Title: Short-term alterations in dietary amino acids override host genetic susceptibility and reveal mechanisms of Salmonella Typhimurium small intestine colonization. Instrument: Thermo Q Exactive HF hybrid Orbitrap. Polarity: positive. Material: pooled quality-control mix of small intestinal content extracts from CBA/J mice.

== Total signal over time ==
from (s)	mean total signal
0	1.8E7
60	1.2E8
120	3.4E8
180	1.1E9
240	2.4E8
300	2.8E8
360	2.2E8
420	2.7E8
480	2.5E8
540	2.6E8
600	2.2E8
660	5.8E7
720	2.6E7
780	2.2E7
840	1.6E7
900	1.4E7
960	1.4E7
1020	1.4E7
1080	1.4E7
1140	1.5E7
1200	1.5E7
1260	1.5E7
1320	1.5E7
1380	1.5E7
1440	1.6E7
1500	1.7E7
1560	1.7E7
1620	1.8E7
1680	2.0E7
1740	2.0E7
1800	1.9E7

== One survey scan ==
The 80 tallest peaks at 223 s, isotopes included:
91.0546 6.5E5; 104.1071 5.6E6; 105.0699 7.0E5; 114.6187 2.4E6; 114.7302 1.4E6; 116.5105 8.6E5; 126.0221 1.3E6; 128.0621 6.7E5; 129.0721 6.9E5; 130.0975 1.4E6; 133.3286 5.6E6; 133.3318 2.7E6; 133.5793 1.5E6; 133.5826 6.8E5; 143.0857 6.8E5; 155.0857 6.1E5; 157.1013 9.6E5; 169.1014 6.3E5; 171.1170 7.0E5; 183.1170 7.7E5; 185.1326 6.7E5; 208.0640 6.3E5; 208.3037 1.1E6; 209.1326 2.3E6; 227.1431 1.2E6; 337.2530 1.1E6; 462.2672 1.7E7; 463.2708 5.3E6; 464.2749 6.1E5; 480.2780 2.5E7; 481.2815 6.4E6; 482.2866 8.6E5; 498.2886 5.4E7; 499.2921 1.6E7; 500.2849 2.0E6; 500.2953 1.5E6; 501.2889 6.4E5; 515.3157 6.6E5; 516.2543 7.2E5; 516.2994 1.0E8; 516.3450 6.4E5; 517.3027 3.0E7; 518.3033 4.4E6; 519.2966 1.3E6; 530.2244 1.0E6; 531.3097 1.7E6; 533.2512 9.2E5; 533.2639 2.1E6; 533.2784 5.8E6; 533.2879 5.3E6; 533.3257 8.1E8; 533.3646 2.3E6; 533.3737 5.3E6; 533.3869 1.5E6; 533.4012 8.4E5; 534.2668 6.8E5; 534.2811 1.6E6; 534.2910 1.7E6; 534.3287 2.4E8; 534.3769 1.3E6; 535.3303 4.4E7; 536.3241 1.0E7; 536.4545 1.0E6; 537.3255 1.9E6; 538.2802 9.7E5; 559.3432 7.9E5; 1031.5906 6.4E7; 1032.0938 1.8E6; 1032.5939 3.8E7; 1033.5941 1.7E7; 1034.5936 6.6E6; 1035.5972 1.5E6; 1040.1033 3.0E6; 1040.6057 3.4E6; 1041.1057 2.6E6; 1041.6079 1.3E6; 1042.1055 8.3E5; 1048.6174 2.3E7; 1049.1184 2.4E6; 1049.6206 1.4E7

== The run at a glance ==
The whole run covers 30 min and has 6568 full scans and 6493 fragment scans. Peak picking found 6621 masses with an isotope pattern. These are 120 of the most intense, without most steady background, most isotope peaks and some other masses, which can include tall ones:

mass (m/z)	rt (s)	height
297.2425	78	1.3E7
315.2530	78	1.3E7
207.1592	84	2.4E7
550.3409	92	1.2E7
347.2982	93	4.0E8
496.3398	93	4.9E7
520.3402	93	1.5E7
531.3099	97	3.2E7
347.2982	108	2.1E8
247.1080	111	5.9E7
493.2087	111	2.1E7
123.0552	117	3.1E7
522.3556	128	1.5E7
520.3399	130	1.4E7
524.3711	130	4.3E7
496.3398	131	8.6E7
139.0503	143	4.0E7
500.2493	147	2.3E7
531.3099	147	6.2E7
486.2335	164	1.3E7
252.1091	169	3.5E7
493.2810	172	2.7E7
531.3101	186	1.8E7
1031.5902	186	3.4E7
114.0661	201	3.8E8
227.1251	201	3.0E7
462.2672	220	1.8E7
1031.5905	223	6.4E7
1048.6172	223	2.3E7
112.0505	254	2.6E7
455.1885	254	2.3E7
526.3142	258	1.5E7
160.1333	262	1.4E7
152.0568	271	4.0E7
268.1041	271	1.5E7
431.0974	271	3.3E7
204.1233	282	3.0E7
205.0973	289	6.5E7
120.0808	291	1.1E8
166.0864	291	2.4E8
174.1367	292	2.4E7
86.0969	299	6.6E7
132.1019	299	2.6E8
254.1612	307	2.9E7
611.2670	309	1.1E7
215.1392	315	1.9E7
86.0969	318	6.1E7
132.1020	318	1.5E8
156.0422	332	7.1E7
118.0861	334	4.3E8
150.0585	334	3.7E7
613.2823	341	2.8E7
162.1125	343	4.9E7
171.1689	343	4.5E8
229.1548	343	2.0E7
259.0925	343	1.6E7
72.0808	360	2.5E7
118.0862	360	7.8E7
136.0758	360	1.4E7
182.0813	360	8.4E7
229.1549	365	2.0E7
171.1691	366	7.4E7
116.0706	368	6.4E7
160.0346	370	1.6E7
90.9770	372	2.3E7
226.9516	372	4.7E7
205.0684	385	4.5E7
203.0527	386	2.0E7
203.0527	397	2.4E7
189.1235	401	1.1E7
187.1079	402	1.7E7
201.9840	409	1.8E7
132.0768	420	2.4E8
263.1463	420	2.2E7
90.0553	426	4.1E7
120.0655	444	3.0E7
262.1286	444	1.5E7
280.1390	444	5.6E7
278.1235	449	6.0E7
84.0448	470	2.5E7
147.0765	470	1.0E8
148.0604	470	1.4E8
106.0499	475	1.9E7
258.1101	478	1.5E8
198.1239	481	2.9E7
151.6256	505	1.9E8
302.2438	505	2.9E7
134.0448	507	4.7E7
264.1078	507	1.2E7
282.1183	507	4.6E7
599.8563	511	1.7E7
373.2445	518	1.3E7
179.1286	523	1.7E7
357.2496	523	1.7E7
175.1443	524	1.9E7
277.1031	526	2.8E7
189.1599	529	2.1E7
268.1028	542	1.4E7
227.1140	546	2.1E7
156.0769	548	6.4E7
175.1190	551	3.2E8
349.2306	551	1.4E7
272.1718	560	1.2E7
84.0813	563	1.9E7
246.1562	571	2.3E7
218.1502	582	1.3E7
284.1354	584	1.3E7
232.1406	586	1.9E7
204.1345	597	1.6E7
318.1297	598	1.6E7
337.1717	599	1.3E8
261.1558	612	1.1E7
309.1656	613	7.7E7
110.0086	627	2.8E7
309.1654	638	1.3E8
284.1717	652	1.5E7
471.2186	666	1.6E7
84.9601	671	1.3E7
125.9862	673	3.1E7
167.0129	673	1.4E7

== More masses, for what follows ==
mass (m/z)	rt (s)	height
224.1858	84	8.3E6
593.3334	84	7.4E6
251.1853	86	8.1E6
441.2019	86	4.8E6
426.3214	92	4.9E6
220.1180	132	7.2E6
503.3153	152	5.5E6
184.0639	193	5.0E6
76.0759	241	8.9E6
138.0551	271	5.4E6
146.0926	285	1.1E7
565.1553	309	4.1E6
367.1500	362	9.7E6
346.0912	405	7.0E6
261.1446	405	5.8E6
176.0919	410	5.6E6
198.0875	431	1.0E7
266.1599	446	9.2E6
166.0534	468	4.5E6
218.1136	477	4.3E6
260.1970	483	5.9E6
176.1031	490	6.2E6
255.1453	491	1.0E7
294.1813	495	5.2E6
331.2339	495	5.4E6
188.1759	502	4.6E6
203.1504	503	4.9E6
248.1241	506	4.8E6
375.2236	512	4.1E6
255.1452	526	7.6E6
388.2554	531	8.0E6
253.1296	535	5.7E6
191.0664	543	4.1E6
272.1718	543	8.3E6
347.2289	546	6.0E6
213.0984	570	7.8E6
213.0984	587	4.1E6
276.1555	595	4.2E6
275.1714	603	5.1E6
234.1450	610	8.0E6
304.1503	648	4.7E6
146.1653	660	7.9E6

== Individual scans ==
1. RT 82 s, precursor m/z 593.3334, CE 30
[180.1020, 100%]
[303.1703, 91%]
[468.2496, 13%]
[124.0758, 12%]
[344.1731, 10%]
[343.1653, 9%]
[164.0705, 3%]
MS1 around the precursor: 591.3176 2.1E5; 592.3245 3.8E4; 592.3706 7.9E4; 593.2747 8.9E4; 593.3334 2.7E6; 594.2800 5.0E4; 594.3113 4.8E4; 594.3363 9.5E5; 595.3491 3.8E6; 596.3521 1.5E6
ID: [M+H]+ of C33H44N4O6, probably Urobilinogen, CCC1=C(C)C(Cc2[nH]c(Cc3[nH]c(CC4NC(=O)C(C)=C4CC)c(C)c3CCC(=O)O)c(CCC(=O)O)c2C)NC1=O. Likely class: Tetrapyrroles and derivatives.
Peaks:
- 468.2496 C26H34N3O5+
- 343.1653 C19H23N2O4+
- 303.1703 C17H23N2O3+
- 180.1020 C10H14NO2+
- 124.0758 C7H10NO+
Possible structures for C33H44N4O6 [M+H]+ (probability):
- Urobilinogen, CCC1=C(C)C(Cc2[nH]c(Cc3[nH]c(CC4NC(=O)C(C)=C4CC)c(C)c3CCC(=O)O)c(CCC(=O)O)c2C)NC1=O: 0.70
- CCC1=C(C)C(Cc2[nH]c(Cc3[nH]c(CC4NC(=O)C(CC)=C4C)c(C)c3CCC(=O)O)c(CCC(=O)O)c2C)NC1=O: 0.06
- not listed: 0.24

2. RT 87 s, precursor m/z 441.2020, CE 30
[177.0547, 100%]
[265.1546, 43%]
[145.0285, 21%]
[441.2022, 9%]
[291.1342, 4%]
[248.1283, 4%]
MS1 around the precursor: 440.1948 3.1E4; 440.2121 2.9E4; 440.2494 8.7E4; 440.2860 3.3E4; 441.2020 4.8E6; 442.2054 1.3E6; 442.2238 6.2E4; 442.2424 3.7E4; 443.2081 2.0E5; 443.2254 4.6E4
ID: Tentative: Diferuloyl putrescine (C24H28N2O6, [M+H]+), COc1cc(C=CC(=O)NCCCCNC(=O)C=Cc2ccc(O)c(OC)c2)ccc1O, or a close isomer.
Peaks:
- 441.2022 C24H29N2O6+ precursor
- 291.1342 C15H19N2O4+
- 265.1546 C14H21N2O3+
- 248.1283 C14H18NO3+
- 177.0547 C10H9O3+
- 145.0285 C9H5O2+

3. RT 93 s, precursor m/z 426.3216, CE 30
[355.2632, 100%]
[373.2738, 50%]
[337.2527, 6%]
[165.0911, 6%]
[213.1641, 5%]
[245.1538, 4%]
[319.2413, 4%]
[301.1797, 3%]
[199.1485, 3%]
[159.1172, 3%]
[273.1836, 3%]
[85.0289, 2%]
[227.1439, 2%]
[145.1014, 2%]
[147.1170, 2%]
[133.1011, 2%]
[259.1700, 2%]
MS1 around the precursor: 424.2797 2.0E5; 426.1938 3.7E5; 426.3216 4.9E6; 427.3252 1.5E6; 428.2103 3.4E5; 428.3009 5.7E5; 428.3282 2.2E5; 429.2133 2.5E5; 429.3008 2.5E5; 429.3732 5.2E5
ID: C24H40O5, seen as [M+NH4]+. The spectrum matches cholic acid, CC(CCC(=O)O)C1CCC2C3C(O)CC4CC(O)CCC4(C)C3CC(O)C12C (MSI level 2).
Peaks:
- 373.2738 C24H37O3+
- 355.2632 C24H35O2+
- 337.2527 C24H33O+
- 227.1439 C16H19O+
- 213.1641 C16H21+
- 199.1485 C15H19+
- 159.1172 C12H15+
- 147.1170 C11H15+
- 145.1014 C11H13+

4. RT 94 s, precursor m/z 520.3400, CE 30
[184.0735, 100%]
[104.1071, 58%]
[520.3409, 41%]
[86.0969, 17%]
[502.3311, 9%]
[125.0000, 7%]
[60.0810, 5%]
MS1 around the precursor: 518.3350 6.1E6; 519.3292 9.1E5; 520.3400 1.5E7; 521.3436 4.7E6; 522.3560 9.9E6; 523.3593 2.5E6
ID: lysophosphatidylcholine; LPC 18:2; C26H50NO7P; [M+H]+. Double-bond position and branching are not determined.
Peaks:
- 520.3409 C26H51NO7P+ precursor
- 502.3311 C26H49NO6P+
- 184.0735 C5H15NO4P+
- 125.0000 C2H6O4P+
- 104.1071 C5H14NO+
- 86.0969 C5H12N+
- 60.0810 C3H10N+

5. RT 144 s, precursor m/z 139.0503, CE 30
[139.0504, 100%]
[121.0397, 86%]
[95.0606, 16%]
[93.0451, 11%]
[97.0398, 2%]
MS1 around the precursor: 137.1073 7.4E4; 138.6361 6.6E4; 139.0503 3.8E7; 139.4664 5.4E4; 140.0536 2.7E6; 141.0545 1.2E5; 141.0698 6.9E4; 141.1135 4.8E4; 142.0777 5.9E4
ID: Urocanic acid, C6H6N2O2, [M+H]+, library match (level 2). SMILES O=C(O)C=Cc1c[nH]cn1. Belongs to Azoles.
Peaks:
- 139.0504 C6H7N2O2+ precursor
- 121.0397 C6H5N2O+
- 97.0398 C4H5N2O+
- 95.0606 C5H7N2+
- 93.0451 C5H5N2+

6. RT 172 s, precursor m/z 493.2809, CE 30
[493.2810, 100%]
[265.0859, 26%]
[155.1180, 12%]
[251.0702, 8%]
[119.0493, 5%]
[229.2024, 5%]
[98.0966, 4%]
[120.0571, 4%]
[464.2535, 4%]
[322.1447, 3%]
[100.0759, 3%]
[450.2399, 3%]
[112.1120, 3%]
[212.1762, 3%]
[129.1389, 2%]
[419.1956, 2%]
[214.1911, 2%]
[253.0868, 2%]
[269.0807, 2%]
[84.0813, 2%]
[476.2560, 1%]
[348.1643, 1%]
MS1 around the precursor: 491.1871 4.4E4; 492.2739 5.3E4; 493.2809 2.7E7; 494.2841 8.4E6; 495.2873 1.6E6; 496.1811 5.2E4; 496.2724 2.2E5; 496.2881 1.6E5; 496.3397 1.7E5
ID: [M+H]+ of C28H36N4O4; a weak lead is O=C1C2c3cc(ccc3OC2c2ccc(O)cc2)C2CC(O)=NCCCN1CCCCNCCCN2 or something close to it. Likely class: 2-arylbenzofuran flavonoids.
Peaks:
- 493.2810 C28H37N4O4+ precursor
- 476.2560 C28H34N3O4+
- 464.2535 C27H34N3O4+
- 450.2399 C26H32N3O4+
- 322.1447 C20H20NO3+
- 269.0807 C16H13O4+
- 265.0859 C17H13O3+
- 253.0868 C16H13O3+
- 251.0702 C16H11O3+
- 229.2024 C11H25N4O+
- 214.1911 C11H24N3O+
- 212.1762 C11H22N3O+
- 155.1180 C8H15N2O+
- 129.1389 C7H17N2+
- 120.0571 C8H8O+•
- 119.0493 C8H7O+
- 112.1120 C7H14N+
- 100.0759 C5H10NO+
- 98.0966 C6H12N+
- 84.0813 C5H10N+
Possible structures for C28H36N4O4 [M+H]+ (probability):
- O=C1C2c3cc(ccc3OC2c2ccc(O)cc2)C2CC(O)=NCCCN1CCCCNCCCN2: 0.35
- O=C1CC2NCCCNCCCCN(CCCN1)C(=O)C=Cc1ccc(O)c(c1)Oc1ccc2cc1: 0.12
- O=C1CC2NCCCNCCCCN(CCCN1)C(=O)C1c3c(cccc32)OC1c1ccc(O)cc1: 0.11
- O=C1CC2NCCCCNCCCN(CCCN1)C(=O)C1c3cc2ccc3OC1c1ccc(O)cc1: 0.06
- not listed: 0.36

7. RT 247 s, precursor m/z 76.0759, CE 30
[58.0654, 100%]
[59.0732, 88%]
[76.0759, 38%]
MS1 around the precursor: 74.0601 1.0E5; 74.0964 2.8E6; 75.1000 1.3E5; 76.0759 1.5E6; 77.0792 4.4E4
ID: [M+H]+ of C3H9NO, probably Trimethylamine N-oxide, C[N+](C)(C)[O-]. Likely class: Organonitrogen compounds.
Peaks:
- 76.0759 C3H10NO+ precursor
- 58.0654 C3H8N+
Possible structures for C3H9NO [M+H]+ (probability):
- Trimethylamine N-oxide, C[N+](C)(C)[O-]: 0.90
- not listed: 0.10

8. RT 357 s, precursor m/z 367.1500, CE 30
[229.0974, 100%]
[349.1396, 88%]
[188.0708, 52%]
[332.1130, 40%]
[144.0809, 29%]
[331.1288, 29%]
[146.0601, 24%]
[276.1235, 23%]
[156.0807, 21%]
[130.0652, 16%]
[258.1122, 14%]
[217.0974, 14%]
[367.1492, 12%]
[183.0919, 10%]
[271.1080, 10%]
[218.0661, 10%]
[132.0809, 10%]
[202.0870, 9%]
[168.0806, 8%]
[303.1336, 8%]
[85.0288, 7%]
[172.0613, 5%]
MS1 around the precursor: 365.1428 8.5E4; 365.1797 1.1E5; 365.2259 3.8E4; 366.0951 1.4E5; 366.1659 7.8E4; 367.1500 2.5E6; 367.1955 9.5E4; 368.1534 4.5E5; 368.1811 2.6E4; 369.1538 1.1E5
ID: [M+H]+ of C17H22N2O7. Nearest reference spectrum 1-beta-D-Glucopyranosyl-L-tryptophan, NC(Cc1cn(C2OC(CO)C(O)C(O)C2O)c2ccccc12)C(=O)O; the fit is partial, so an isomer is as likely. Class: Nucleoside and nucleotide analogues.
Peaks:
- 367.1492 C17H23N2O7+ precursor
- 332.1130 C17H18NO6+
- 303.1336 C16H19N2O4+
- 276.1235 C15H18NO4+
- 258.1122 C15H16NO3+
- 229.0974 C13H13N2O2+
- 218.0661 C8H12NO6+
- 202.0870 C12H12NO2+
- 188.0708 C11H10NO2+
- 183.0919 C12H11N2+
- 172.0613 C7H10NO4+
- 168.0806 C12H10N+
- 156.0807 C11H10N+
- 146.0601 C9H8NO+
- 144.0809 C10H10N+
- 132.0809 C9H10N+
- 130.0652 C9H8N+
- 85.0288 C4H5O2+

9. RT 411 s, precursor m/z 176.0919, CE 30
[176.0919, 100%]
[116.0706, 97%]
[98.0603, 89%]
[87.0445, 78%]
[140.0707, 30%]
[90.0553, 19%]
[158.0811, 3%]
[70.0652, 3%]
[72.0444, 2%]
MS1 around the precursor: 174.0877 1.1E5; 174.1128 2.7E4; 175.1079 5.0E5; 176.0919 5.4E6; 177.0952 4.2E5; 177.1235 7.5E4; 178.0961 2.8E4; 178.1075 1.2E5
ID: [M+H]+ of C7H13NO4, probably Spermidic acid, O=C(O)CCCNCCC(=O)O. Likely class: Carboxylic acids and derivatives.
Peaks:
- 176.0919 C7H14NO4+ precursor
- 140.0707 C7H10NO2+
- 116.0706 C5H10NO2+
- 98.0603 C5H8NO+
- 90.0553 C3H8NO2+
- 87.0445 C4H7O2+ (*CCCC(=O)O)
Possible structures for C7H13NO4 [M+H]+ (probability):
- Spermidic acid, O=C(O)CCCNCCC(=O)O: 0.71
- not listed: 0.29

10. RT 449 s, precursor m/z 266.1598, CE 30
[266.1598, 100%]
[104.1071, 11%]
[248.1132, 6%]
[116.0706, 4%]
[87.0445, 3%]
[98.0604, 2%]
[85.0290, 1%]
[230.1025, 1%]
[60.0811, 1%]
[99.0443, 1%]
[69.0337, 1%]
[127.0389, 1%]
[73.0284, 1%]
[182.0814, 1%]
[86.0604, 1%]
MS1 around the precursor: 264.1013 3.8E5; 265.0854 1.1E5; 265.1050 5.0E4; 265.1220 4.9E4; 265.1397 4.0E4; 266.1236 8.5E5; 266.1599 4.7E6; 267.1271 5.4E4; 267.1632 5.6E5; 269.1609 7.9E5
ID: [M]+ of C11H24NO6; a weak lead is C[N+](C)(C)CCOC1OC(CO)C(O)C(O)C1O or something close to it. Likely class: Organooxygen compounds.
Peaks:
- 266.1598 C11H24NO6+ precursor
- 182.0814 C9H12NO3+
- 127.0389 C6H7O3+
- 116.0706 C5H10NO2+
- 104.1071 C5H14NO+
- 99.0443 C5H7O2+
- 98.0604 C5H8NO+
- 87.0445 C4H7O2+
- 86.0604 C4H8NO+
- 85.0290 C4H5O2+
- 73.0284 C3H5O2+
- 69.0337 C4H5O+
- 60.0811 C3H10N+

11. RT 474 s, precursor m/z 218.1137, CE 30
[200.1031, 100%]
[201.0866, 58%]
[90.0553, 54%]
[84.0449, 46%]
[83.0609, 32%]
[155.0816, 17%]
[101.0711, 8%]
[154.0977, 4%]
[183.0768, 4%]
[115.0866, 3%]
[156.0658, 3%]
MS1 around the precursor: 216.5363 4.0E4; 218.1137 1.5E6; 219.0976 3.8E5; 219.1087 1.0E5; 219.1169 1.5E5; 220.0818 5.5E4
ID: [M+H]+ of C8H15N3O4; a weak lead is H-Gln-Ala-OH, CC(NC(=O)C(N)CCC(N)=O)C(=O)O or something close to it. Likely class: Carboxylic acids and derivatives.
Peaks:
- 201.0866 C8H13N2O4+
- 200.1031 C8H14N3O3+
- 183.0768 C8H11N2O3+
- 155.0816 C7H11N2O2+
- 154.0977 C7H12N3O+
- 101.0711 C4H9N2O+
- 90.0553 C3H8NO2+
- 84.0449 C4H6NO+
- 83.0609 C4H7N2+

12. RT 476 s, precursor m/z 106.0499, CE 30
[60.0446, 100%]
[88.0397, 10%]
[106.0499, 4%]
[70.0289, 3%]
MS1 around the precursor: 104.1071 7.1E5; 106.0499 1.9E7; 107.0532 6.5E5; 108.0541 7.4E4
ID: SERINE, NC(CO)C(=O)O; C3H7NO3, [M+H]+. No standard was run. Likely class: Carboxylic acids and derivatives.
Peaks:
- 106.0499 C3H8NO3+ precursor
- 88.0397 C3H6NO2+
- 60.0446 C2H6NO+
Possible structures for C3H7NO3 [M+H]+ (probability):
- SERINE, NC(CO)C(=O)O: 0.92
- not listed: 0.08

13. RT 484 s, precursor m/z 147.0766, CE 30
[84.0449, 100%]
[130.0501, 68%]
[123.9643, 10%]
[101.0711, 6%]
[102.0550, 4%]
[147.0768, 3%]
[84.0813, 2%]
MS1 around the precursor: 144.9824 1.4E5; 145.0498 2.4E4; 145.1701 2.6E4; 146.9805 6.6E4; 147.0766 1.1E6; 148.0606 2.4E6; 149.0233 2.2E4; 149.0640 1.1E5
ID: Putatively Glutamine (C5H10N2O3, [M+H]+): OC(=O)C(N)CCC(=N)O.
Peaks:
- 147.0768 C5H11N2O3+ precursor
- 130.0501 C5H8NO3+
- 102.0550 C4H8NO2+
- 101.0711 C4H9N2O+
- 84.0449 C4H6NO+

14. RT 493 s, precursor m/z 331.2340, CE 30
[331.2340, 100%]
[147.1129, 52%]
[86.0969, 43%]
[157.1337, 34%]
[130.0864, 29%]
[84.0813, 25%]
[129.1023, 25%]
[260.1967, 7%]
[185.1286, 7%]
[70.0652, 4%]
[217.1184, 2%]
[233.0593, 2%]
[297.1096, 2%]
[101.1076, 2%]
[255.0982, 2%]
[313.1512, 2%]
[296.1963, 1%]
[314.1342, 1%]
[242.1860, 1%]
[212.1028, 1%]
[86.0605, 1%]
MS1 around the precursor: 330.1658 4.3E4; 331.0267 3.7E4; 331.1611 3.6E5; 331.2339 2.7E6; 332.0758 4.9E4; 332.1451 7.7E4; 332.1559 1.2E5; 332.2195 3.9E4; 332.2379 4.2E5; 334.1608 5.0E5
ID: [M+H]+ of C15H30N4O4; a weak lead is alanylisoleucyllysine, CCC(C)C(NC(=O)C(C)N)C(=O)NC(CCCCN)C(=O)O or something close to it. Likely class: Polypeptides.
Peaks:
- 331.2340 C15H31N4O4+ precursor
- 260.1967 C12H26N3O3+
- 217.1184 C9H17N2O4+
- 185.1286 C9H17N2O2+
- 157.1337 C8H17N2O+
- 147.1129 C6H15N2O2+
- 130.0864 C6H12NO2+
- 129.1023 C6H13N2O+
- 86.0969 C5H12N+
- 84.0813 C5H10N+
- 70.0652 C4H8N+
Possible structures for C15H30N4O4 [M+H]+ (probability):
- alanylisoleucyllysine, CCC(C)C(NC(=O)C(C)N)C(=O)NC(CCCCN)C(=O)O: 0.08
- alanylleucyllysine, CC(C)CC(NC(=O)C(C)N)C(=O)NC(CCCCN)C(=O)O: 0.06
- not listed: 0.86

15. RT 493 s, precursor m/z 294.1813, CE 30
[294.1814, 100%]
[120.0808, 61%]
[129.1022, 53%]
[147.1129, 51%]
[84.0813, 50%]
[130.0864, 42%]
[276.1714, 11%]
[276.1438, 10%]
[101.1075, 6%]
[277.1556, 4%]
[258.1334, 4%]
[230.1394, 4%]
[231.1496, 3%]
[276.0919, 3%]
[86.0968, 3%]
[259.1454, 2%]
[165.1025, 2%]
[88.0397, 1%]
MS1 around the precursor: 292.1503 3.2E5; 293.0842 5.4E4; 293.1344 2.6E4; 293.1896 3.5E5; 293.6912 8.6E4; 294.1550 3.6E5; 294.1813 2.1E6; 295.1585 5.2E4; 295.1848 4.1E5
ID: Likely phenylalanyllysine, NCCCCC(NC(=O)C(N)Cc1ccccc1)C(=O)O or a close isomer (C15H23N3O3, [M+H]+). Likely class: Carboxylic acids and derivatives.
Peaks:
- 294.1814 C15H24N3O3+ precursor
- 277.1556 C15H21N2O3+
- 276.1714 C15H22N3O2+
- 231.1496 C14H19N2O+
- 147.1129 C6H15N2O2+
- 130.0864 C6H12NO2+
- 129.1022 C6H13N2O+
- 120.0808 C8H10N+
- 101.1075 C5H13N2+
- 86.0968 C5H12N+
- 84.0813 C5H10N+

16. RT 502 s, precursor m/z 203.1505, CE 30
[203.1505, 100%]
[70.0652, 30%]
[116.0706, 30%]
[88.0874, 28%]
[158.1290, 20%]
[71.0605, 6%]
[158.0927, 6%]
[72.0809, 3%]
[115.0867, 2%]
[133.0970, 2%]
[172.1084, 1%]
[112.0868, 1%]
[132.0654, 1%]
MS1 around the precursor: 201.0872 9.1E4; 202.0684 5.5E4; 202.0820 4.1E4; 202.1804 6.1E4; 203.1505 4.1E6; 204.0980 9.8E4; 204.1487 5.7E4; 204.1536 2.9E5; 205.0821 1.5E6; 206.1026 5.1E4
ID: Tentatively Symmetric dimethylarginine, CN=C(NC)NCCCC(N)C(=O)O (C8H18N4O2, [M+H]+). Likely class: Carboxylic acids and derivatives.
Peaks:
- 203.1505 C8H19N4O2+ precursor
- 158.1290 C7H16N3O+
- 158.0927 C6H12N3O2+
- 133.0970 C5H13N2O2+
- 116.0706 C5H10NO2+
- 115.0867 C5H11N2O+
- 88.0874 C3H10N3+
- 72.0809 C4H10N+
- 71.0605 C3H7N2+
- 70.0652 C4H8N+
Possible structures for C8H18N4O2 [M+H]+ (probability):
- Symmetric dimethylarginine, CN=C(NC)NCCCC(N)C(=O)O: 0.53
- N,N-dimethylarginine, [H]N=C(NCCCC(N)C(=O)O)N(C)C: 0.12
- not listed: 0.35

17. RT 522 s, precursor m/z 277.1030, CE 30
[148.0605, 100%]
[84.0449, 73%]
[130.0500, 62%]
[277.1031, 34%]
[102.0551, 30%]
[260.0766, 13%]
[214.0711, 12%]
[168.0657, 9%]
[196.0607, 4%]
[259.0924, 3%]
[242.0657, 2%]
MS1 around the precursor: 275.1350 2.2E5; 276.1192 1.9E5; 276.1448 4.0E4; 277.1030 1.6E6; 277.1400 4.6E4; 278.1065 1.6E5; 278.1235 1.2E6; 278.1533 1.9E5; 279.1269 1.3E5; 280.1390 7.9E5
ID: Level 2: .gamma.-Glutamyl-L-glutamic Acid | C10H16N2O7 | [M+H]+ | NC(CCC(=O)NC(CCC(=O)O)C(=O)O)C(=O)O.
Peaks:
- 277.1031 C10H17N2O7+ precursor
- 260.0766 C10H14NO7+
- 259.0924 C10H15N2O6+
- 242.0657 C10H12NO6+
- 214.0711 C9H12NO5+
- 196.0607 C9H10NO4+
- 168.0657 C8H10NO3+
- 148.0605 C5H10NO4+ (*NC(CCC(=O)O)C(=O)O)
- 130.0500 C5H8NO3+ (*C(=O)CCC(N)C(=O)O)
- 102.0551 C4H8NO2+ (*CCC(N)C(=O)O)
- 84.0449 C4H6NO+

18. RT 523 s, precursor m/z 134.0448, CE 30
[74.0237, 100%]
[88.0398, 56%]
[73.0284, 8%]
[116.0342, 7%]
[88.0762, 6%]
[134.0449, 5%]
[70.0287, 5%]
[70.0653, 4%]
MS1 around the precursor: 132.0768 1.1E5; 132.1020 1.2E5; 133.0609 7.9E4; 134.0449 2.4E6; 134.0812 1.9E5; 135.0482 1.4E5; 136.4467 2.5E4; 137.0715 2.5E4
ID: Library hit: Aspartic acid; C4H7NO4; [M+H]+; NC(CC(=O)O)C(=O)O.
Peaks:
- 134.0449 C4H8NO4+ precursor
- 116.0342 C4H6NO3+
- 88.0398 C3H6NO2+
- 74.0237 C2H4NO2+
- 70.0287 C3H4NO+

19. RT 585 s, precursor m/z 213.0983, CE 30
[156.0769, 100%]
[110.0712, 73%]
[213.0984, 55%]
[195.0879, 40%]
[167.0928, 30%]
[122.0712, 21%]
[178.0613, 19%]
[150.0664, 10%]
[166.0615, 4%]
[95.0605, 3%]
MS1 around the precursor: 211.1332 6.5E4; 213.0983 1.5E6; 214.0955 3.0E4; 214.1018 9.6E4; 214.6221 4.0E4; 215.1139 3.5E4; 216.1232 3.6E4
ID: Likely Gly-his, NCC(=O)NC(Cc1cnc[nH]1)C(=O)O or a close isomer (C8H12N4O3, [M+H]+). Likely class: Carboxylic acids and derivatives.
Peaks:
- 213.0984 C8H13N4O3+ precursor
- 195.0879 C8H11N4O2+
- 178.0613 C8H8N3O2+
- 167.0928 C7H11N4O+
- 166.0615 C7H8N3O2+
- 156.0769 C6H10N3O2+
- 150.0664 C7H8N3O+
- 122.0712 C6H8N3+
- 110.0712 C5H8N3+

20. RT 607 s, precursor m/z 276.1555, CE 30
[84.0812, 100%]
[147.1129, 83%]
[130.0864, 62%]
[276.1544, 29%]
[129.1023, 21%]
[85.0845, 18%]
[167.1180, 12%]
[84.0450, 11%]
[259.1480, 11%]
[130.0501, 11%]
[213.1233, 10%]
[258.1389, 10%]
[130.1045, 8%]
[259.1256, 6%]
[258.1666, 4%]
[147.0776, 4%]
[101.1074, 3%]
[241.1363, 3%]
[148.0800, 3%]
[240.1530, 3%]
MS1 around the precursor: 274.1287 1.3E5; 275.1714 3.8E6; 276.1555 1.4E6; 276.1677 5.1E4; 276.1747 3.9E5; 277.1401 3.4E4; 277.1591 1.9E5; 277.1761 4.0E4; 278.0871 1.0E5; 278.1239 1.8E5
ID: C11H21N3O5, [M+H]+, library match (level 2). SMILES NC(CCCCNC(=O)CCC(N)C(=O)O)C(=O)O. (Carboxylic acids and derivatives).
Peaks:
- 276.1544 C11H22N3O5+ precursor
- 213.1233 C10H17N2O3+
- 167.1180 C9H15N2O+
- 147.1129 C6H15N2O2+ (*NCCCCC(N)C(=O)O)
- 130.0864 C6H12NO2+ (*CCCCC(N)C(=O)O)
- 130.0501 C5H8NO3+ (*C(=O)CCC(N)C(=O)O)
- 129.1023 C6H13N2O+
- 101.1074 C5H13N2+
- 84.0812 C5H10N+
- 84.0450 C4H6NO+

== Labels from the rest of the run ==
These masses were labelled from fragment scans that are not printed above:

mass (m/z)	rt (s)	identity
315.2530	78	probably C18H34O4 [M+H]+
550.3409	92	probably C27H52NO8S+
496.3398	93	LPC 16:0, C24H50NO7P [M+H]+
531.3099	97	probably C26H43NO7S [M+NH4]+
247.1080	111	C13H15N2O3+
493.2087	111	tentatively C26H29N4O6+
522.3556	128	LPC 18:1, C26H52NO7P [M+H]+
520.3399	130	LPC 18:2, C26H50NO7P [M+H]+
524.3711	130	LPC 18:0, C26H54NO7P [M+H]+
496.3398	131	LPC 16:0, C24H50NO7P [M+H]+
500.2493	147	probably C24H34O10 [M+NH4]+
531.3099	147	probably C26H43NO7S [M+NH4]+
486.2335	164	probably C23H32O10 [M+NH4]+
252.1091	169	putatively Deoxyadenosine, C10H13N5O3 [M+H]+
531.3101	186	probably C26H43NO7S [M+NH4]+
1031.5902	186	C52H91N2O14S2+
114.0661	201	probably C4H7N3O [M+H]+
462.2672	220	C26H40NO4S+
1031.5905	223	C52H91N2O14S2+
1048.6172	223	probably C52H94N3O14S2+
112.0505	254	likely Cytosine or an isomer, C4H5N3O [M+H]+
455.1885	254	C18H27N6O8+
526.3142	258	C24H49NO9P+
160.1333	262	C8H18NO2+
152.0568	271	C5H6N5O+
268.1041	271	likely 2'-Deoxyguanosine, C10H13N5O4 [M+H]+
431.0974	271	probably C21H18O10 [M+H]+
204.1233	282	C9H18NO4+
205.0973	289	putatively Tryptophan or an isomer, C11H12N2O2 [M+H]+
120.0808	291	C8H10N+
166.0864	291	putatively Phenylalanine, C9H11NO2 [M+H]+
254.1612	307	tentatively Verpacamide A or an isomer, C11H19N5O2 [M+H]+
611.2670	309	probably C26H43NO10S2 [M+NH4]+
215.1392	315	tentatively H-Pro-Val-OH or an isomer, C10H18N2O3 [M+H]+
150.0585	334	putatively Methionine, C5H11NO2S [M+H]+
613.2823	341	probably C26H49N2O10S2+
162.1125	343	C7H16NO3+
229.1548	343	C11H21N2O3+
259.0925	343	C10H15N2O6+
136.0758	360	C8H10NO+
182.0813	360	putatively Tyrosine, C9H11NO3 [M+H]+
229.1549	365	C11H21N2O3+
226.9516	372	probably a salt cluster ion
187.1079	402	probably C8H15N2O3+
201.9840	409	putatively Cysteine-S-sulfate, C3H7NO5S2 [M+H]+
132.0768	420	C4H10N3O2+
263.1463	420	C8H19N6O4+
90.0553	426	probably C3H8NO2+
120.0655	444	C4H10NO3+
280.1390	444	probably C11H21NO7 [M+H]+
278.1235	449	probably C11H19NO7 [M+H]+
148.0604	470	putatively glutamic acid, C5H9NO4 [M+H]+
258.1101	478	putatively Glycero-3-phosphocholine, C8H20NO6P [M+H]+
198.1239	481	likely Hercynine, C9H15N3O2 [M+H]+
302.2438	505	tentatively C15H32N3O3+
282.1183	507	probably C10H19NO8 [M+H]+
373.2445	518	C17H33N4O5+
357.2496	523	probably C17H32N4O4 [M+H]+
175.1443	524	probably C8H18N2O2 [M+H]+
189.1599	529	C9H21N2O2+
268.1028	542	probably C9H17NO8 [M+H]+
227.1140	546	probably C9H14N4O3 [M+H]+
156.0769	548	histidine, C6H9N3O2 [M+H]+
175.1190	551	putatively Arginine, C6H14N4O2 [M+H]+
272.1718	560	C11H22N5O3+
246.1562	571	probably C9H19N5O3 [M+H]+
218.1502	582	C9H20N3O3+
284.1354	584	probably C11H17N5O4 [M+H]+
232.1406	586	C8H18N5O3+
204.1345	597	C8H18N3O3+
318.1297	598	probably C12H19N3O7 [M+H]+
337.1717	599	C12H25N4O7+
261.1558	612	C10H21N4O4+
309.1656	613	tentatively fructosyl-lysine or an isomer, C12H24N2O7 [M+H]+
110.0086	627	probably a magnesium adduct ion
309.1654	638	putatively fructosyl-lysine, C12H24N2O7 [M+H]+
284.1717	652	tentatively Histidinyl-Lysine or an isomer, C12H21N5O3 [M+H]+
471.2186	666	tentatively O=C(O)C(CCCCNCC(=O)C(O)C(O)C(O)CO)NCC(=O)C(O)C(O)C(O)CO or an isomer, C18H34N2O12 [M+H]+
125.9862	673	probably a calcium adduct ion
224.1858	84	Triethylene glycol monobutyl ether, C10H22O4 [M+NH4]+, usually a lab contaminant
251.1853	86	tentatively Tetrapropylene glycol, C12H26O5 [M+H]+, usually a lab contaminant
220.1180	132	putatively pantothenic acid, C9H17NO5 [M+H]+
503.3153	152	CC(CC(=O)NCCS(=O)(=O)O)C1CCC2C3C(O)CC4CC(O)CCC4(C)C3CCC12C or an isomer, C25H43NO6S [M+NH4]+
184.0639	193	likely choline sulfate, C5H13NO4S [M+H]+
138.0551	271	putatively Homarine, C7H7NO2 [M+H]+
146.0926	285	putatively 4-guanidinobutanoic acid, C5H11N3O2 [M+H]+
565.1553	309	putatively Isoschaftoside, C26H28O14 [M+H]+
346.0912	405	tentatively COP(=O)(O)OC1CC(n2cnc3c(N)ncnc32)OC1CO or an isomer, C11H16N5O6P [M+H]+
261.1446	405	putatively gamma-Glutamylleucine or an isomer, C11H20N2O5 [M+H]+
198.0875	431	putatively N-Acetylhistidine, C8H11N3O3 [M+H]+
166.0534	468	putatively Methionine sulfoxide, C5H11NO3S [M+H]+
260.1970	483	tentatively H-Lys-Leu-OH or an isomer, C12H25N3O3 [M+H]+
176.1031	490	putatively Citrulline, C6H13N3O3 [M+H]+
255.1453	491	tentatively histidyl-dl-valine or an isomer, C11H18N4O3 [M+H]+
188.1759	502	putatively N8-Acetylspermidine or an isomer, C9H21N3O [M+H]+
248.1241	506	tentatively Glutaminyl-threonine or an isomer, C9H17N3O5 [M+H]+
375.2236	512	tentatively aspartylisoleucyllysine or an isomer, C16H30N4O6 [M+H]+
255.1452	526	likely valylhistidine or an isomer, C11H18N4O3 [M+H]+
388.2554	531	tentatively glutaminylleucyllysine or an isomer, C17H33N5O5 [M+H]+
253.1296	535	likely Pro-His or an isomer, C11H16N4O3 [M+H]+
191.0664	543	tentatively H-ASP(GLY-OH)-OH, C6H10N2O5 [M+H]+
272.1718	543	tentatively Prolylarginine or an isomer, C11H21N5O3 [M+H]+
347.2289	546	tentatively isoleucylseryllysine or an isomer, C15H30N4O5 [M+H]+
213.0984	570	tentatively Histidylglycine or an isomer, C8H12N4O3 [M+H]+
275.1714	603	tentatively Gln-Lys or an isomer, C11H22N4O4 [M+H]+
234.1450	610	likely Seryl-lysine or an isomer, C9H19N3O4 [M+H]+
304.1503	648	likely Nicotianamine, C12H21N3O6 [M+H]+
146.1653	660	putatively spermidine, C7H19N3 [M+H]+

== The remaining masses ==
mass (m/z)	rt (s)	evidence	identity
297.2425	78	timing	probably [M+H-H2O]+ of the molecule that gives 315.2530 (C18H34O4)
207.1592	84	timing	probably [M+H]+ of the molecule that gives 224.1858 (Triethylene glycol monobutyl ether), usually a lab contaminant
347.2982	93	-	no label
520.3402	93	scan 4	LPC 18:2, C26H50NO7P [M+H]+
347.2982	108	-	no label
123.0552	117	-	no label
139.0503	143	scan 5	putatively Urocanic acid, C6H6N2O2 [M+H]+
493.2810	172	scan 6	tentatively O=C1C2c3cc(ccc3OC2c2ccc(O)cc2)C2CC(O)=NCCCN1CCCCNCCCN2 or an isomer, C28H36N4O4 [M+H]+
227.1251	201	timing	probably [2M+H]+ of the molecule that gives 114.0661 (C4H7N3O)
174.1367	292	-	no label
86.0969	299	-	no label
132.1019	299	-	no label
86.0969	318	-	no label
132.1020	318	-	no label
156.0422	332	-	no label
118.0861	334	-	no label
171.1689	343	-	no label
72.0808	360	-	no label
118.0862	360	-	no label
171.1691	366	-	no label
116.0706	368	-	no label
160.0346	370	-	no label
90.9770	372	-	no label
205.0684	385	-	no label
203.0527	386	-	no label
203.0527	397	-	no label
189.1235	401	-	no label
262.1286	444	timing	probably [M+H-H2O]+ of the molecule that gives 280.1390 (C11H21NO7)
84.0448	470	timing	probably an in-source fragment of the molecule that gives 147.0765 (putatively Glutamine)
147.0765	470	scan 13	putatively Glutamine, C5H10N2O3 [M+H]+
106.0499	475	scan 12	SERINE, C3H7NO3 [M+H]+
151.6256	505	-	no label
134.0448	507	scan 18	putatively Aspartic acid, C4H7NO4 [M+H]+
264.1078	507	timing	probably [M+H-H2O]+ of the molecule that gives 282.1183 (C10H19NO8)
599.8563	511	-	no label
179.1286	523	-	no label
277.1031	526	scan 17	putatively .gamma.-Glutamyl-L-glutamic Acid, C10H16N2O7 [M+H]+
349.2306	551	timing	probably [2M+H]+ of the molecule that gives 175.1190 (putatively Arginine)
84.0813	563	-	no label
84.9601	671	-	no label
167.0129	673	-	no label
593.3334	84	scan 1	likely Urobilinogen, C33H44N4O6 [M+H]+
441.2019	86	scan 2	tentatively Diferuloyl putrescine or an isomer, C24H28N2O6 [M+H]+
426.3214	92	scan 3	putatively cholic acid, C24H40O5 [M+NH4]+
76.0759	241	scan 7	likely Trimethylamine N-oxide, C3H9NO [M+H]+
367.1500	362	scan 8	tentatively 1-beta-D-Glucopyranosyl-L-tryptophan or an isomer, C17H22N2O7 [M+H]+
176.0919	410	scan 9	likely Spermidic acid, C7H13NO4 [M+H]+
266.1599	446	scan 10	tentatively C[N+](C)(C)CCOC1OC(CO)C(O)C(O)C1O or an isomer, C11H24NO6 [M]+
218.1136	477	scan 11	tentatively H-Gln-Ala-OH or an isomer, C8H15N3O4 [M+H]+
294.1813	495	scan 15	likely phenylalanyllysine or an isomer, C15H23N3O3 [M+H]+
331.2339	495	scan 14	tentatively alanylisoleucyllysine or an isomer, C15H30N4O4 [M+H]+
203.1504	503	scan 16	tentatively Symmetric dimethylarginine, C8H18N4O2 [M+H]+
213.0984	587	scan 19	likely Gly-his or an isomer, C8H12N4O3 [M+H]+
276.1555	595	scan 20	putatively NC(CCCCNC(=O)CCC(N)C(=O)O)C(=O)O, C11H21N3O5 [M+H]+

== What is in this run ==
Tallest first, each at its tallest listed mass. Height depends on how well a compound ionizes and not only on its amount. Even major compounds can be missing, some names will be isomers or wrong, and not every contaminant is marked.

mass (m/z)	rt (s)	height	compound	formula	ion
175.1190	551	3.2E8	putatively Arginine	C6H14N4O2	[M+H]+
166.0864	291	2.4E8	putatively Phenylalanine	C9H11NO2	[M+H]+
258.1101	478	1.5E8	putatively Glycero-3-phosphocholine	C8H20NO6P	[M+H]+
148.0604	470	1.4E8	putatively glutamic acid	C5H9NO4	[M+H]+
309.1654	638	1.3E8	putatively fructosyl-lysine	C12H24N2O7	[M+H]+
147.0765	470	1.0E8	putatively Glutamine	C5H10N2O3	[M+H]+
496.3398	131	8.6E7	LPC 16:0	C24H50NO7P	[M+H]+
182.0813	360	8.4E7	putatively Tyrosine	C9H11NO3	[M+H]+
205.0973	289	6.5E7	putatively Tryptophan or an isomer	C11H12N2O2	[M+H]+
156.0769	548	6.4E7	histidine	C6H9N3O2	[M+H]+
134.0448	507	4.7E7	putatively Aspartic acid	C4H7NO4	[M+H]+
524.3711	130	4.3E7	LPC 18:0	C26H54NO7P	[M+H]+
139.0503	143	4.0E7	putatively Urocanic acid	C6H6N2O2	[M+H]+
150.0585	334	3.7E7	putatively Methionine	C5H11NO2S	[M+H]+
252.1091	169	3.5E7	putatively Deoxyadenosine	C10H13N5O3	[M+H]+
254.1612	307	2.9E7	tentatively Verpacamide A or an isomer	C11H19N5O2	[M+H]+
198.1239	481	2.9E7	likely Hercynine	C9H15N3O2	[M+H]+
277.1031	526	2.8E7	putatively .gamma.-Glutamyl-L-glutamic Acid	C10H16N2O7	[M+H]+
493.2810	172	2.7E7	tentatively O=C1C2c3cc(ccc3OC2c2ccc(O)cc2)C2CC(O)=NCCCN1CCCCNCCCN2 or an isomer	C28H36N4O4	[M+H]+
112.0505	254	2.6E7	likely Cytosine or an isomer	C4H5N3O	[M+H]+
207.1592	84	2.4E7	Triethylene glycol monobutyl ether, usually a lab contaminant	C10H22O4	probably [M+H]+
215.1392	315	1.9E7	tentatively H-Pro-Val-OH or an isomer	C10H18N2O3	[M+H]+
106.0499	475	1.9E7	SERINE	C3H7NO3	[M+H]+
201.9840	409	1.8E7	putatively Cysteine-S-sulfate	C3H7NO5S2	[M+H]+
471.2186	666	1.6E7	tentatively O=C(O)C(CCCCNCC(=O)C(O)C(O)C(O)CO)NCC(=O)C(O)C(O)C(O)CO or an isomer	C18H34N2O12	[M+H]+
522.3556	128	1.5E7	LPC 18:1	C26H52NO7P	[M+H]+
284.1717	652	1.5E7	tentatively Histidinyl-Lysine or an isomer	C12H21N5O3	[M+H]+
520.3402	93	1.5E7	LPC 18:2	C26H50NO7P	[M+H]+
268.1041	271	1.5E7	likely 2'-Deoxyguanosine	C10H13N5O4	[M+H]+
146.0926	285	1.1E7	putatively 4-guanidinobutanoic acid	C5H11N3O2	[M+H]+
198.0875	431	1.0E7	putatively N-Acetylhistidine	C8H11N3O3	[M+H]+
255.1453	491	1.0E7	tentatively histidyl-dl-valine or an isomer	C11H18N4O3	[M+H]+
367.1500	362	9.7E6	tentatively 1-beta-D-Glucopyranosyl-L-tryptophan or an isomer	C17H22N2O7	[M+H]+
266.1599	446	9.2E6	tentatively C[N+](C)(C)CCOC1OC(CO)C(O)C(O)C1O or an isomer	C11H24NO6	[M]+
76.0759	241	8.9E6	likely Trimethylamine N-oxide	C3H9NO	[M+H]+
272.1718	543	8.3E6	tentatively Prolylarginine or an isomer	C11H21N5O3	[M+H]+
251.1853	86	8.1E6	tentatively Tetrapropylene glycol, usually a lab contaminant	C12H26O5	[M+H]+
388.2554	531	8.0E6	tentatively glutaminylleucyllysine or an isomer	C17H33N5O5	[M+H]+
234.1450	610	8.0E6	likely Seryl-lysine or an isomer	C9H19N3O4	[M+H]+
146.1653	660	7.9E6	putatively spermidine	C7H19N3	[M+H]+
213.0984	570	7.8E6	tentatively Histidylglycine or an isomer	C8H12N4O3	[M+H]+
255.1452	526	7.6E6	likely valylhistidine or an isomer	C11H18N4O3	[M+H]+
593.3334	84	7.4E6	likely Urobilinogen	C33H44N4O6	[M+H]+
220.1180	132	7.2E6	putatively pantothenic acid	C9H17NO5	[M+H]+
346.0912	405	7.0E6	tentatively COP(=O)(O)OC1CC(n2cnc3c(N)ncnc32)OC1CO or an isomer	C11H16N5O6P	[M+H]+
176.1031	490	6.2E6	putatively Citrulline	C6H13N3O3	[M+H]+
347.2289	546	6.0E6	tentatively isoleucylseryllysine or an isomer	C15H30N4O5	[M+H]+
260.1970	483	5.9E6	tentatively H-Lys-Leu-OH or an isomer	C12H25N3O3	[M+H]+
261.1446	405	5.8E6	putatively gamma-Glutamylleucine or an isomer	C11H20N2O5	[M+H]+
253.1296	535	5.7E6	likely Pro-His or an isomer	C11H16N4O3	[M+H]+
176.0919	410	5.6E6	likely Spermidic acid	C7H13NO4	[M+H]+
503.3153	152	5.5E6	CC(CC(=O)NCCS(=O)(=O)O)C1CCC2C3C(O)CC4CC(O)CCC4(C)C3CCC12C or an isomer	C25H43NO6S	[M+NH4]+
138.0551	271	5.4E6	putatively Homarine	C7H7NO2	[M+H]+
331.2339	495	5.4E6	tentatively alanylisoleucyllysine or an isomer	C15H30N4O4	[M+H]+
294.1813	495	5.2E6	likely phenylalanyllysine or an isomer	C15H23N3O3	[M+H]+
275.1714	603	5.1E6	tentatively Gln-Lys or an isomer	C11H22N4O4	[M+H]+
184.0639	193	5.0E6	likely choline sulfate	C5H13NO4S	[M+H]+
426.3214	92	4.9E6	putatively cholic acid	C24H40O5	[M+NH4]+
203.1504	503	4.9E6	tentatively Symmetric dimethylarginine	C8H18N4O2	[M+H]+
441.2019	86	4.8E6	tentatively Diferuloyl putrescine or an isomer	C24H28N2O6	[M+H]+
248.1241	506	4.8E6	tentatively Glutaminyl-threonine or an isomer	C9H17N3O5	[M+H]+
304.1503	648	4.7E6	likely Nicotianamine	C12H21N3O6	[M+H]+
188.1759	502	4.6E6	putatively N8-Acetylspermidine or an isomer	C9H21N3O	[M+H]+
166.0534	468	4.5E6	putatively Methionine sulfoxide	C5H11NO3S	[M+H]+
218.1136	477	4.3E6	tentatively H-Gln-Ala-OH or an isomer	C8H15N3O4	[M+H]+
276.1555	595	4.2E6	putatively NC(CCCCNC(=O)CCC(N)C(=O)O)C(=O)O	C11H21N3O5	[M+H]+
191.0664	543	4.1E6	tentatively H-ASP(GLY-OH)-OH	C6H10N2O5	[M+H]+
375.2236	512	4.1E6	tentatively aspartylisoleucyllysine or an isomer	C16H30N4O6	[M+H]+
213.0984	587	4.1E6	likely Gly-his or an isomer	C8H12N4O3	[M+H]+
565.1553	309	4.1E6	putatively Isoschaftoside	C26H28O14	[M+H]+